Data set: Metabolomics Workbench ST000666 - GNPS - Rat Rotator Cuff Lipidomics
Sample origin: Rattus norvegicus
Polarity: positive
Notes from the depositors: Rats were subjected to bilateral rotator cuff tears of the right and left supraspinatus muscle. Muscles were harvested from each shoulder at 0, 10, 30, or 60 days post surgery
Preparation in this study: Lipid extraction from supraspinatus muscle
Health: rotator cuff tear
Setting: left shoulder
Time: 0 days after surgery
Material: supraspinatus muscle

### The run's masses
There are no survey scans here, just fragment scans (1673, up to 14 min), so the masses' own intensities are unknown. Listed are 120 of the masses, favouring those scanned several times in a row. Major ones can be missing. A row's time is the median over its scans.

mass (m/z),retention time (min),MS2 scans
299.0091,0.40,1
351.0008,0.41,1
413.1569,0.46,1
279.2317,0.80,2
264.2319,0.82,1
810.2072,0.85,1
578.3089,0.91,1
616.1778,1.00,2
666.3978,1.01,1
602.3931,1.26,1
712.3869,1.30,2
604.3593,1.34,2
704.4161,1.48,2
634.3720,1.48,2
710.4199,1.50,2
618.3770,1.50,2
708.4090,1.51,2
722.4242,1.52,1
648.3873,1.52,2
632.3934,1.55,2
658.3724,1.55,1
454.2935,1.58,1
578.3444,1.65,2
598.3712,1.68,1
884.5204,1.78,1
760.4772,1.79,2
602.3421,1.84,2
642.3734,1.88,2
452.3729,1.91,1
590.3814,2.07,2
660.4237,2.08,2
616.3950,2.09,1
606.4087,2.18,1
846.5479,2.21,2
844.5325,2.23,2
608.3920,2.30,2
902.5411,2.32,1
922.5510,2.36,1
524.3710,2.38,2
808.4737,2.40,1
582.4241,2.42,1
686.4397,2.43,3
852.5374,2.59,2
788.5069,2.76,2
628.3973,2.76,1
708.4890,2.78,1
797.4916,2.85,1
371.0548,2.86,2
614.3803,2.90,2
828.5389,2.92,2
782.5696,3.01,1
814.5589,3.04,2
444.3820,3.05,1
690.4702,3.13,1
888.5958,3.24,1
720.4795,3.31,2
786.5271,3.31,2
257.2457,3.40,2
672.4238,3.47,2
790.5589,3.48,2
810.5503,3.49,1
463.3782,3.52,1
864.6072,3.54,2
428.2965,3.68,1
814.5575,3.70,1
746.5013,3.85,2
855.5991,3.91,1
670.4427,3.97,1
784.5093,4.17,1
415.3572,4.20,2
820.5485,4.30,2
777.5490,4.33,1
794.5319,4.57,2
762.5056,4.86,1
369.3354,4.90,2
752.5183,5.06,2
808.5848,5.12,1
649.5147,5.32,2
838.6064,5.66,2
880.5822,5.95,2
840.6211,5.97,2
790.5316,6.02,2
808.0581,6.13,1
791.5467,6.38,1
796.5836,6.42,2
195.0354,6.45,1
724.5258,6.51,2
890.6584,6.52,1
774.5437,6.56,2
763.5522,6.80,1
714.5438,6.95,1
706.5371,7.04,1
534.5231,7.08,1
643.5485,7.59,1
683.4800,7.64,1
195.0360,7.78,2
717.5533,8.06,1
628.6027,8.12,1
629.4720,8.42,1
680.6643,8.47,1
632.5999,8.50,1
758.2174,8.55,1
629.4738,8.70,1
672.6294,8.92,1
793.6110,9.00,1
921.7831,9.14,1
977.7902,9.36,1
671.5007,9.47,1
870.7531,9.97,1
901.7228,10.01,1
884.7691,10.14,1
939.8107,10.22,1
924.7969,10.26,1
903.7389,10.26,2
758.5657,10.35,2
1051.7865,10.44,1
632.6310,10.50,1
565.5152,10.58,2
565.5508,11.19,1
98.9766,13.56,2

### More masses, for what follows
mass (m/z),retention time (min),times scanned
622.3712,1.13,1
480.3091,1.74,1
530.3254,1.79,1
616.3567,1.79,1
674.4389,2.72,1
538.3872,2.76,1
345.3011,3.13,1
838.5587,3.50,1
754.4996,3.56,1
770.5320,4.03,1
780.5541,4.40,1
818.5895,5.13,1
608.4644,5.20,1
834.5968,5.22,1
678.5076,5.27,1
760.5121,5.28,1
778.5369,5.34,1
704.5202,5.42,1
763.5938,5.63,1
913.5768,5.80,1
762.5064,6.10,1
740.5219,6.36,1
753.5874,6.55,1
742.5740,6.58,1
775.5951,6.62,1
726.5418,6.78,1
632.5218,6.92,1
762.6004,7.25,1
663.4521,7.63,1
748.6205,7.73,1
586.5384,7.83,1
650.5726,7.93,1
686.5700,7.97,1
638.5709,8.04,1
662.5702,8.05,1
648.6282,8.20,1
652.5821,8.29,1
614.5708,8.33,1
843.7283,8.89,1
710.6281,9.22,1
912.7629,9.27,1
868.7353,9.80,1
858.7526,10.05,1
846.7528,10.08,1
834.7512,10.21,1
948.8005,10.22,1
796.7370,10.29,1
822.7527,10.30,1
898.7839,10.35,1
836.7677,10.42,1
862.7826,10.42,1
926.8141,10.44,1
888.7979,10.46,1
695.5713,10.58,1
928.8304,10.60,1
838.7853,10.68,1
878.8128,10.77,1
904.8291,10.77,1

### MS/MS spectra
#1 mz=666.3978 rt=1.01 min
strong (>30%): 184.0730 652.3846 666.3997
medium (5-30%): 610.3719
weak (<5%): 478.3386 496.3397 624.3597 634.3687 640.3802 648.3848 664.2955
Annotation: Probably PC 24:2;O3, C32H60NO11P, as [M+H]+.
Assigned peaks: 610.3719 C29H57NO10P+ (C3H4O lost); 640.3802 C30H59NO11P+ (C2H2 lost); 648.3848 C32H59NO10P+ (H2O lost); 652.3846 C31H59NO11P+ (CH2 lost); 666.3997 C32H61NO11P+ (precursor)

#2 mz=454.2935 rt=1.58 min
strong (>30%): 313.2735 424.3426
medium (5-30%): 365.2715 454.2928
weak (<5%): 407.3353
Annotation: Fragments are those of a lysophosphatidylethanolamine. Mass fits LPE 16:0, C21H44NO7P, as [M+H]+.
Assigned peaks: 313.2735 C19H37O3+ (C2H8NO4P lost); 454.2928 C21H45NO7P+ (precursor)

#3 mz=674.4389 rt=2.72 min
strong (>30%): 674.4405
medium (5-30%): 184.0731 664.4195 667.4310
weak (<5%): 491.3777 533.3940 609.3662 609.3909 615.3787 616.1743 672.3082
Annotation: Tentatively the lipid PS O-29:3 (C35H64NO9P, [M+H]+).

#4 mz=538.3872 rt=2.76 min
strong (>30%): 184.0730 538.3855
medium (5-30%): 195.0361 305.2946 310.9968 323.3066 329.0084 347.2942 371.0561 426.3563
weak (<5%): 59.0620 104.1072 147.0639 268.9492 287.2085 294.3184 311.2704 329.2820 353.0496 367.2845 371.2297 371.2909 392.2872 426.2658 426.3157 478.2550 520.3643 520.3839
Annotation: Lipid: LPC 19:0 (C27H56NO7P, [M+H]+).
Assigned peaks: 104.1072 C5H14NO+; 426.3563 C25H48NO4+; 538.3855 C27H57NO7P+ (precursor)

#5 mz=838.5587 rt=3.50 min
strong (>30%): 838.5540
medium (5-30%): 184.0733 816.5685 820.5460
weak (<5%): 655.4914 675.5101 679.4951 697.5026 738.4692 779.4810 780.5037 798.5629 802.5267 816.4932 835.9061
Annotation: Probably PC 38:6;O2, C46H80NO10P, as [M+H]+.
Assigned peaks: 675.5101 C41H72O5P+ (C5H9NO5 lost); 738.4692 C40H69NO9P+ (C6H12O lost); 820.5460 C46H79NO9P+ (H2O lost); 838.5540 C46H81NO10P+ (precursor)

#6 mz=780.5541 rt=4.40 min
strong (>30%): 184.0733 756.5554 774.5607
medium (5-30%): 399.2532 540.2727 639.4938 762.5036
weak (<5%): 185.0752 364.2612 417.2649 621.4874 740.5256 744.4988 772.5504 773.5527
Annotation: Lipid: PC 36:5 (C44H78NO8P, [M+H]+). Sum composition; the individual chains are not resolved.
Assigned peaks: 399.2532 C25H35O4+; 540.2727 C27H43NO8P+

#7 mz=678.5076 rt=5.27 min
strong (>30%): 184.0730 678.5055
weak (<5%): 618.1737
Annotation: Probably PC 28:0, C36H72NO8P, as [M+H]+.

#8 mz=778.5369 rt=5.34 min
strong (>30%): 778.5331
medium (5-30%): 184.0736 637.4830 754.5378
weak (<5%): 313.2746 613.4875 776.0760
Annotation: Level 3: PC 36:6 | C44H76NO8P | [M+H]+.

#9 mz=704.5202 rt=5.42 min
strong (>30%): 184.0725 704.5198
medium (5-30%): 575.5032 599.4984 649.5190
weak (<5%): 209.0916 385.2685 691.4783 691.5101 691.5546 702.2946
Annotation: Lipid: PC 30:1 (C38H74NO8P, [M+H]+).
Assigned peaks: 575.5032 C37H67O4+; 649.5190 C36H74O7P+ (C2HNO lost); 704.5198 C38H75NO8P+ (precursor)

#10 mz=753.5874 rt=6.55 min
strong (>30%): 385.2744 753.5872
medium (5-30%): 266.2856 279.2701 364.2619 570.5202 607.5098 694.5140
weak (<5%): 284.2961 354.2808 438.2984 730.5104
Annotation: Tentatively the lipid SM 36:1;O2 (C41H83N2O6P, [M+Na]+).
Assigned peaks: 266.2856 C18H36N+; 570.5202 C36H69NNaO2+ (C5H14NO4P lost); 694.5140 C38H74NNaO6P+ (C3H9N lost); 753.5872 C41H83N2NaO6P+ (precursor)

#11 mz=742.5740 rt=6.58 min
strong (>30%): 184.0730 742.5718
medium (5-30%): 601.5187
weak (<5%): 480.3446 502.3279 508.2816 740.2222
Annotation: Lipid: PC O-34:3 (C42H80NO7P, [M+H]+).
Assigned peaks: 502.3279 C26H49NO6P+; 601.5187 C39H69O4+; 742.5718 C42H81NO7P+ (precursor)

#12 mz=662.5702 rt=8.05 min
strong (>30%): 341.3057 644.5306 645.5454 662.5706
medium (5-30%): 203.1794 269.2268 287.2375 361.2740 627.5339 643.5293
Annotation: DG 18:0_20:4, C41H72O5, [M+NH4]+; diacylglycerol by its class-specific fragments.
Assigned peaks: 203.1794 C15H23+; 269.2268 C20H29+; 287.2375 C20H31O+; 341.3057 C21H41O3+; 361.2740 C23H37O3+; 627.5339 C41H71O4+ (H2O + NH3 lost); 645.5454 C41H73O5+ (NH3 lost); 662.5706 C41H76NO5+ (precursor)

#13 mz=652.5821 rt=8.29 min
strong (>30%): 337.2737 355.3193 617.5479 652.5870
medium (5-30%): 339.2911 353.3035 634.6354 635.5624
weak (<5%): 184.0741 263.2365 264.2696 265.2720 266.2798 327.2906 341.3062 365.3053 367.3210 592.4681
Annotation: [M+NH4]+ of DG 37:2, C40H74O5 (rule-based lipid annotation).
Assigned peaks: 263.2365 C18H31O+; 337.2737 C21H37O3+; 339.2911 C21H39O3+; 353.3035 C22H41O3+; 355.3193 C22H43O3+; 617.5479 C40H73O4+ (H2O + NH3 lost); 635.5624 C40H75O5+ (NH3 lost); 652.5870 C40H78NO5+ (precursor)

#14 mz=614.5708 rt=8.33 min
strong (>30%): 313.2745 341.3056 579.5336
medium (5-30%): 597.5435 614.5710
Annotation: DG 16:0_18:0, C37H72O5, [M+NH4]+; diacylglycerol by its class-specific fragments.
Assigned peaks: 313.2745 C19H37O3+; 341.3056 C21H41O3+; 579.5336 C37H71O4+ (H2O + NH3 lost); 597.5435 C37H73O5+ (NH3 lost); 614.5710 C37H76NO5+ (precursor)

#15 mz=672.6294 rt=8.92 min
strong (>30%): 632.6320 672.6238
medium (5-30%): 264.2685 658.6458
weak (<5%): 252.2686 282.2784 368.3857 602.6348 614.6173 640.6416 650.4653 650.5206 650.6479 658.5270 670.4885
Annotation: Tentatively the lipid Cer 42:1;O2 (C42H83NO3, [M+Na]+). Another ion of the same compound would help confirm this.
Assigned peaks: 264.2685 C18H34N+; 672.6238 C42H83NNaO3+ (precursor)

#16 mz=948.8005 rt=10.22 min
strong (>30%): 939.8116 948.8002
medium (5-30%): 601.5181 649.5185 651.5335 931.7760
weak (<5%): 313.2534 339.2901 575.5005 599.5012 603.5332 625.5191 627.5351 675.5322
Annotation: Level 3: TG 58:8 | C61H102O6 | [M+NH4]+.
Assigned peaks: 601.5181 C39H69O4+; 603.5332 C39H71O4+; 627.5351 C41H71O4+; 649.5185 C43H69O4+; 651.5335 C43H71O4+; 931.7760 C61H103O6+ (NH3 lost); 948.8002 C61H106NO6+ (precursor)

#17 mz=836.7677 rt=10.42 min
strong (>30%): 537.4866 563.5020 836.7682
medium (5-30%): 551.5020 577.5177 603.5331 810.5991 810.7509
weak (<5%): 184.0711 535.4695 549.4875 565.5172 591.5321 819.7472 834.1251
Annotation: triacylglycerol; TG 49:1; C52H98O6; [M+NH4]+.
Assigned peaks: 537.4866 C34H65O4+; 549.4875 C35H65O4+; 551.5020 C35H67O4+; 563.5020 C36H67O4+; 565.5172 C36H69O4+; 577.5177 C37H69O4+; 591.5321 C38H71O4+; 810.7509 C50H100NO6+ (C2H2 lost); 836.7682 C52H102NO6+ (precursor)

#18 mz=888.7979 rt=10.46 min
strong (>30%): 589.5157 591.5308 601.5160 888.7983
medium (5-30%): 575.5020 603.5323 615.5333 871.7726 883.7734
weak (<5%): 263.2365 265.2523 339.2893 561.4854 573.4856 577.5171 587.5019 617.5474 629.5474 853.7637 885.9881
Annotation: Lipid: TG 53:3 (C56H102O6, [M+NH4]+).
Assigned peaks: 263.2365 C18H31O+; 575.5020 C37H67O4+; 587.5019 C38H67O4+; 601.5160 C39H69O4+; 603.5323 C39H71O4+; 615.5333 C40H71O4+; 871.7726 C56H103O6+ (NH3 lost); 888.7983 C56H106NO6+ (precursor)

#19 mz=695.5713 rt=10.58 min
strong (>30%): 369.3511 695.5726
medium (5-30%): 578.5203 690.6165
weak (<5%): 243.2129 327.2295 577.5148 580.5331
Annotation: Probably CE 20:4, C47H76O2, as [M+Na]+.

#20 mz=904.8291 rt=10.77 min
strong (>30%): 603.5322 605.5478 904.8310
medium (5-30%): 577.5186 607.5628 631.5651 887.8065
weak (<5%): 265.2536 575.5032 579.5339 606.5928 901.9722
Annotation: Lipid: TG 54:2 (C57H106O6, [M+NH4]+).
Assigned peaks: 265.2536 C18H33O+; 577.5186 C37H69O4+; 603.5322 C39H71O4+; 605.5478 C39H73O4+; 607.5628 C39H75O4+; 631.5651 C41H75O4+; 887.8065 C57H107O6+ (NH3 lost); 904.8310 C57H110NO6+ (precursor)

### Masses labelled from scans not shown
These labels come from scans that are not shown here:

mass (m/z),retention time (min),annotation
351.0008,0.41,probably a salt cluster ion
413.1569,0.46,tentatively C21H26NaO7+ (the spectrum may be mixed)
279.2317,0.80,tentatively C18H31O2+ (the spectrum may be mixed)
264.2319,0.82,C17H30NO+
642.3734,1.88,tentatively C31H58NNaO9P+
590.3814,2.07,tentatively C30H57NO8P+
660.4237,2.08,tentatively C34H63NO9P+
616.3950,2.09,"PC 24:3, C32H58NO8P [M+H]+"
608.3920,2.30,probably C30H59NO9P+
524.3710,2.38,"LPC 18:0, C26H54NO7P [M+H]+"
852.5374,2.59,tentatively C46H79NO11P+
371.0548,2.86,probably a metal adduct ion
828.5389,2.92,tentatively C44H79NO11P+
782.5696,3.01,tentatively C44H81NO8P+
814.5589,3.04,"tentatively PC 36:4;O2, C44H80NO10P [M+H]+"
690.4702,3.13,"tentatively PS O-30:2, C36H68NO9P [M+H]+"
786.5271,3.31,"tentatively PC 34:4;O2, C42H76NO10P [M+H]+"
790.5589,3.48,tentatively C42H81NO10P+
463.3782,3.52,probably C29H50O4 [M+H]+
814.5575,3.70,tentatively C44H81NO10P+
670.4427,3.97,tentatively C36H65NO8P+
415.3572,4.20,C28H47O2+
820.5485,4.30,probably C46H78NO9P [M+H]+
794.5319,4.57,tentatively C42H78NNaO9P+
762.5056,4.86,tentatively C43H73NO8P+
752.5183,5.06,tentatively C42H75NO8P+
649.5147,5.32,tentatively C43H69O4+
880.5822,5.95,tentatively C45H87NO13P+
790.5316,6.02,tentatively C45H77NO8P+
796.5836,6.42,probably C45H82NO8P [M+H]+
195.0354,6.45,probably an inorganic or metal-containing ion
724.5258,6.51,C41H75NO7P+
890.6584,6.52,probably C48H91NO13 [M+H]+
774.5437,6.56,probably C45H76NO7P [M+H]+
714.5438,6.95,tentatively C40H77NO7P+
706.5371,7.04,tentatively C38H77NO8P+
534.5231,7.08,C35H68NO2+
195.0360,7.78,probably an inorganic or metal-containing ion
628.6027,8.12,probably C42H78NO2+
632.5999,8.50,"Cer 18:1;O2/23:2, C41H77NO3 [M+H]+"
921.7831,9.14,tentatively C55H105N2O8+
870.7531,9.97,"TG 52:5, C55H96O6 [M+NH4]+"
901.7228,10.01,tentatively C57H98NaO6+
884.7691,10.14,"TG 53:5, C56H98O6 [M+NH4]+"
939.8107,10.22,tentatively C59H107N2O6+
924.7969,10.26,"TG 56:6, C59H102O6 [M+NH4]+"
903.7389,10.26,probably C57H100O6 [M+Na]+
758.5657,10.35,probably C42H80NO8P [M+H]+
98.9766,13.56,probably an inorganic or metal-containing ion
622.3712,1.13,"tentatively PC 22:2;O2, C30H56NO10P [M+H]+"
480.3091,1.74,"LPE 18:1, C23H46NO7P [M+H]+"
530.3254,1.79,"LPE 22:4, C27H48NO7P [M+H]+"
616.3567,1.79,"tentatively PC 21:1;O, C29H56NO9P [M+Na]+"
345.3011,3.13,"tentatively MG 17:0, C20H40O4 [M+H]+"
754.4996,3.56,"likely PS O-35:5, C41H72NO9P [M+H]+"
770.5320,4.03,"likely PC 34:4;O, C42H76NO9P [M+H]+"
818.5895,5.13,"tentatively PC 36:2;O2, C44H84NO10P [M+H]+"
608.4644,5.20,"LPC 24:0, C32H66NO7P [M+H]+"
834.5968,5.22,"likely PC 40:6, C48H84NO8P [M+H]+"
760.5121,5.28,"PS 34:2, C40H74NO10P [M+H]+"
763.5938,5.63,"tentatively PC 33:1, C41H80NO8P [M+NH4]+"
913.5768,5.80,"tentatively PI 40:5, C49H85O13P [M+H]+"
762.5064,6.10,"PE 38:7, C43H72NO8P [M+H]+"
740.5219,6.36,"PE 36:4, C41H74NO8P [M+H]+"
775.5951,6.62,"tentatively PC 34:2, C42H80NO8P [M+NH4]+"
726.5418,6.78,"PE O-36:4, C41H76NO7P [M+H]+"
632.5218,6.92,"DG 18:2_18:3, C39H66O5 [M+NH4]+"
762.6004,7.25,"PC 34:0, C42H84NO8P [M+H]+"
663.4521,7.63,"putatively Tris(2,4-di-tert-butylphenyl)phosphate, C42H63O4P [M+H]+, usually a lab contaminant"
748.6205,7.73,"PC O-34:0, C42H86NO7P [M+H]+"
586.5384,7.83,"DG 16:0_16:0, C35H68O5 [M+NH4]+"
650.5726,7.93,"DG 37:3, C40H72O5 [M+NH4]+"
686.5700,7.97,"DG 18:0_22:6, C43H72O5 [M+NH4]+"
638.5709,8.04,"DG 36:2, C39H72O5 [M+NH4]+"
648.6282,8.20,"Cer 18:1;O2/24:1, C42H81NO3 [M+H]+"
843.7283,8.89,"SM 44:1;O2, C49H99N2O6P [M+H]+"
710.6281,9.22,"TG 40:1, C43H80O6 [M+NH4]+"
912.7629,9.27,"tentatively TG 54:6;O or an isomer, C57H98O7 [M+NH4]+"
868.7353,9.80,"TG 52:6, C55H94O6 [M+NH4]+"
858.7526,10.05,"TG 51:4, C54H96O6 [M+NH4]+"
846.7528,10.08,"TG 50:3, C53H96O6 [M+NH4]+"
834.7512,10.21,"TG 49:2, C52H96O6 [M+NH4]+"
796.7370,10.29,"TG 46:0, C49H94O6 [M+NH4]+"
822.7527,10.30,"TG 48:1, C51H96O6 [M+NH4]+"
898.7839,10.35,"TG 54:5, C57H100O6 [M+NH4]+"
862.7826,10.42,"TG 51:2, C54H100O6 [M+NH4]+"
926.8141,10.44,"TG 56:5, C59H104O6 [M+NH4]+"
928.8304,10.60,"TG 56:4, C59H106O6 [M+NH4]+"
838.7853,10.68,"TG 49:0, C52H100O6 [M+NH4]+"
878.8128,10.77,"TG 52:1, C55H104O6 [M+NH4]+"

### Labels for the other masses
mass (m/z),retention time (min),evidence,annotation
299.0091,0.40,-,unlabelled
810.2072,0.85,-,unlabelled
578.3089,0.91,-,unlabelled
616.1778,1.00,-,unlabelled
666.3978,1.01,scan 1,"likely PC 24:2;O3, C32H60NO11P [M+H]+"
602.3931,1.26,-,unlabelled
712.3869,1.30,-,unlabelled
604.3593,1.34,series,"probably an ethoxylated polymer, in a series 44.026 Da apart in neutral mass"
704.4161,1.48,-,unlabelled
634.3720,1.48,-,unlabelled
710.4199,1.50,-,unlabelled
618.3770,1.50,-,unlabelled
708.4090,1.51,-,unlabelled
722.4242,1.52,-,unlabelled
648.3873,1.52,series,"probably an ethoxylated polymer, in a series 44.026 Da apart in neutral mass"
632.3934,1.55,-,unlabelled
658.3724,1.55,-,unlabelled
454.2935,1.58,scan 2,"LPE 16:0, C21H44NO7P [M+H]+"
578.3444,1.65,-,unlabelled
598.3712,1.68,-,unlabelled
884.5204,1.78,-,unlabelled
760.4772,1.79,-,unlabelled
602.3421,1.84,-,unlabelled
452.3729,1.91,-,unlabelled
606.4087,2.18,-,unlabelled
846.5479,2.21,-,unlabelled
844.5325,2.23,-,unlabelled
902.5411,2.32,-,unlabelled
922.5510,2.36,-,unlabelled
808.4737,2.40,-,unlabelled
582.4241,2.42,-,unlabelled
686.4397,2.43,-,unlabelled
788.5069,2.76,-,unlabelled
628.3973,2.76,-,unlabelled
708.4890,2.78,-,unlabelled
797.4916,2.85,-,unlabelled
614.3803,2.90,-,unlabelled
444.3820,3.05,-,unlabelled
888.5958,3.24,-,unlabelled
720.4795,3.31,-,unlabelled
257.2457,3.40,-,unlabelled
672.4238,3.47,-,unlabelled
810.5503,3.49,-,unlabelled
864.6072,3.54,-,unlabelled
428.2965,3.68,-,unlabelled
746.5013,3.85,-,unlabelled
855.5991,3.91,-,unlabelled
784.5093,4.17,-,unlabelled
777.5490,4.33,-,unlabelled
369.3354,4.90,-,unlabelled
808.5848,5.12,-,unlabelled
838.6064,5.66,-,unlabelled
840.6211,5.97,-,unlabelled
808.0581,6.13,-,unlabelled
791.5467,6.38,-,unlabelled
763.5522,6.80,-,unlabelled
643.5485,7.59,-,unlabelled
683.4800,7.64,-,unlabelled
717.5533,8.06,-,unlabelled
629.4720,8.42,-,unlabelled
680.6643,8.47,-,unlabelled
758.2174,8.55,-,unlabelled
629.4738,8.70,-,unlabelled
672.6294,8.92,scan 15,"tentatively Cer 42:1;O2, C42H83NO3 [M+Na]+"
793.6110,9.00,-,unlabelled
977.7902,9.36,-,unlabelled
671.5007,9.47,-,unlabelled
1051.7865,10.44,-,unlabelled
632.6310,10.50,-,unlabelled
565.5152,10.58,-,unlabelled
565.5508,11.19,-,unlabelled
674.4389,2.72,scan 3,"tentatively PS O-29:3, C35H64NO9P [M+H]+"
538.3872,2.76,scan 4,"LPC 19:0, C27H56NO7P [M+H]+"
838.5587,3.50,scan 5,"likely PC 38:6;O2, C46H80NO10P [M+H]+"
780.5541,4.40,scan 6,"PC 36:5, C44H78NO8P [M+H]+"
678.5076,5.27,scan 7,"likely PC 28:0, C36H72NO8P [M+H]+"
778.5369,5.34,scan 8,"PC 36:6, C44H76NO8P [M+H]+"
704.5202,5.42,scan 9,"PC 30:1, C38H74NO8P [M+H]+"
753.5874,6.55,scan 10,"tentatively SM 36:1;O2, C41H83N2O6P [M+Na]+"
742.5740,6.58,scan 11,"PC O-34:3, C42H80NO7P [M+H]+"
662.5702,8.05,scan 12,"DG 18:0_20:4, C41H72O5 [M+NH4]+"
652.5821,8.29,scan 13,"DG 37:2, C40H74O5 [M+NH4]+"
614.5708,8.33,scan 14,"DG 16:0_18:0, C37H72O5 [M+NH4]+"
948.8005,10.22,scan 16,"TG 58:8, C61H102O6 [M+NH4]+"
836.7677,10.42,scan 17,"TG 49:1, C52H98O6 [M+NH4]+"
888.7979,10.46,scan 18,"TG 53:3, C56H102O6 [M+NH4]+"
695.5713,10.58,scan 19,"likely CE 20:4, C47H76O2 [M+Na]+"
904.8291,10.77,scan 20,"TG 54:2, C57H106O6 [M+NH4]+"

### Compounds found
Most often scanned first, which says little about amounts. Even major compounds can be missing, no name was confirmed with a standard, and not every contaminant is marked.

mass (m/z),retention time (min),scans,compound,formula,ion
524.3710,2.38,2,LPC 18:0,C26H54NO7P,[M+H]+
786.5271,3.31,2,tentatively PC 34:4;O2,C42H76NO10P,[M+H]+
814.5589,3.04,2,tentatively PC 36:4;O2,C44H80NO10P,[M+H]+
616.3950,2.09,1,PC 24:3,C32H58NO8P,[M+H]+
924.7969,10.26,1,TG 56:6,C59H102O6,[M+NH4]+
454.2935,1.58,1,LPE 16:0,C21H44NO7P,[M+H]+
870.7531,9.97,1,TG 52:5,C55H96O6,[M+NH4]+
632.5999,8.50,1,Cer 18:1;O2/23:2,C41H77NO3,[M+H]+
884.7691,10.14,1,TG 53:5,C56H98O6,[M+NH4]+
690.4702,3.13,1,tentatively PS O-30:2,C36H68NO9P,[M+H]+
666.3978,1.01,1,likely PC 24:2;O3,C32H60NO11P,[M+H]+
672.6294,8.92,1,tentatively Cer 42:1;O2,C42H83NO3,[M+Na]+
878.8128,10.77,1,TG 52:1,C55H104O6,[M+NH4]+
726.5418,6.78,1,PE O-36:4,C41H76NO7P,[M+H]+
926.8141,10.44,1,TG 56:5,C59H104O6,[M+NH4]+
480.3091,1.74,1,LPE 18:1,C23H46NO7P,[M+H]+
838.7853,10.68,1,TG 49:0,C52H100O6,[M+NH4]+
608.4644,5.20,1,LPC 24:0,C32H66NO7P,[M+H]+
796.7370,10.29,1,TG 46:0,C49H94O6,[M+NH4]+
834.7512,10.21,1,TG 49:2,C52H96O6,[M+NH4]+
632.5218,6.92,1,DG 18:2_18:3,C39H66O5,[M+NH4]+
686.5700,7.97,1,DG 18:0_22:6,C43H72O5,[M+NH4]+
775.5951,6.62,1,tentatively PC 34:2,C42H80NO8P,[M+NH4]+
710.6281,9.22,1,TG 40:1,C43H80O6,[M+NH4]+
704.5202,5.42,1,PC 30:1,C38H74NO8P,[M+H]+
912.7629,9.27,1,tentatively TG 54:6;O or an isomer,C57H98O7,[M+NH4]+
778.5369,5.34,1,PC 36:6,C44H76NO8P,[M+H]+
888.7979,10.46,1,TG 53:3,C56H102O6,[M+NH4]+
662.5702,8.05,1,DG 18:0_20:4,C41H72O5,[M+NH4]+
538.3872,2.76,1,LPC 19:0,C27H56NO7P,[M+H]+
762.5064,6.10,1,PE 38:7,C43H72NO8P,[M+H]+
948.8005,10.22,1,TG 58:8,C61H102O6,[M+NH4]+
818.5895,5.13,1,tentatively PC 36:2;O2,C44H84NO10P,[M+H]+
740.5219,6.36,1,PE 36:4,C41H74NO8P,[M+H]+
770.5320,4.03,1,likely PC 34:4;O,C42H76NO9P,[M+H]+
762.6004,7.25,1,PC 34:0,C42H84NO8P,[M+H]+
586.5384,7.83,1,DG 16:0_16:0,C35H68O5,[M+NH4]+
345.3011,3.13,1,tentatively MG 17:0,C20H40O4,[M+H]+
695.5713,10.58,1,likely CE 20:4,C47H76O2,[M+Na]+
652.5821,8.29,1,DG 37:2,C40H74O5,[M+NH4]+
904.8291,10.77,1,TG 54:2,C57H106O6,[M+NH4]+
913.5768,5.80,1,tentatively PI 40:5,C49H85O13P,[M+H]+
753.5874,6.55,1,tentatively SM 36:1;O2,C41H83N2O6P,[M+Na]+
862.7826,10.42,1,TG 51:2,C54H100O6,[M+NH4]+
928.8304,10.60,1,TG 56:4,C59H106O6,[M+NH4]+
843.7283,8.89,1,SM 44:1;O2,C49H99N2O6P,[M+H]+
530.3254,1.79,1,LPE 22:4,C27H48NO7P,[M+H]+
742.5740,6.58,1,PC O-34:3,C42H80NO7P,[M+H]+
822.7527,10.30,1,TG 48:1,C51H96O6,[M+NH4]+
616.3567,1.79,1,tentatively PC 21:1;O,C29H56NO9P,[M+Na]+
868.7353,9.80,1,TG 52:6,C55H94O6,[M+NH4]+
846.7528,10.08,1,TG 50:3,C53H96O6,[M+NH4]+
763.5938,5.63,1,tentatively PC 33:1,C41H80NO8P,[M+NH4]+
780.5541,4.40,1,PC 36:5,C44H78NO8P,[M+H]+
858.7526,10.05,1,TG 51:4,C54H96O6,[M+NH4]+
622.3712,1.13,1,tentatively PC 22:2;O2,C30H56NO10P,[M+H]+
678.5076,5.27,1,likely PC 28:0,C36H72NO8P,[M+H]+
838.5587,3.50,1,likely PC 38:6;O2,C46H80NO10P,[M+H]+
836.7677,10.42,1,TG 49:1,C52H98O6,[M+NH4]+
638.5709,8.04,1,DG 36:2,C39H72O5,[M+NH4]+
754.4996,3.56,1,likely PS O-35:5,C41H72NO9P,[M+H]+
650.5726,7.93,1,DG 37:3,C40H72O5,[M+NH4]+
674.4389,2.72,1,tentatively PS O-29:3,C35H64NO9P,[M+H]+
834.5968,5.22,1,likely PC 40:6,C48H84NO8P,[M+H]+
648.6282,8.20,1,Cer 18:1;O2/24:1,C42H81NO3,[M+H]+
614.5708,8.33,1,DG 16:0_18:0,C37H72O5,[M+NH4]+
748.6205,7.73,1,PC O-34:0,C42H86NO7P,[M+H]+
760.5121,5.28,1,PS 34:2,C40H74NO10P,[M+H]+
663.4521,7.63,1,"putatively Tris(2,4-di-tert-butylphenyl)phosphate, usually a lab contaminant",C42H63O4P,[M+H]+
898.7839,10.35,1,TG 54:5,C57H100O6,[M+NH4]+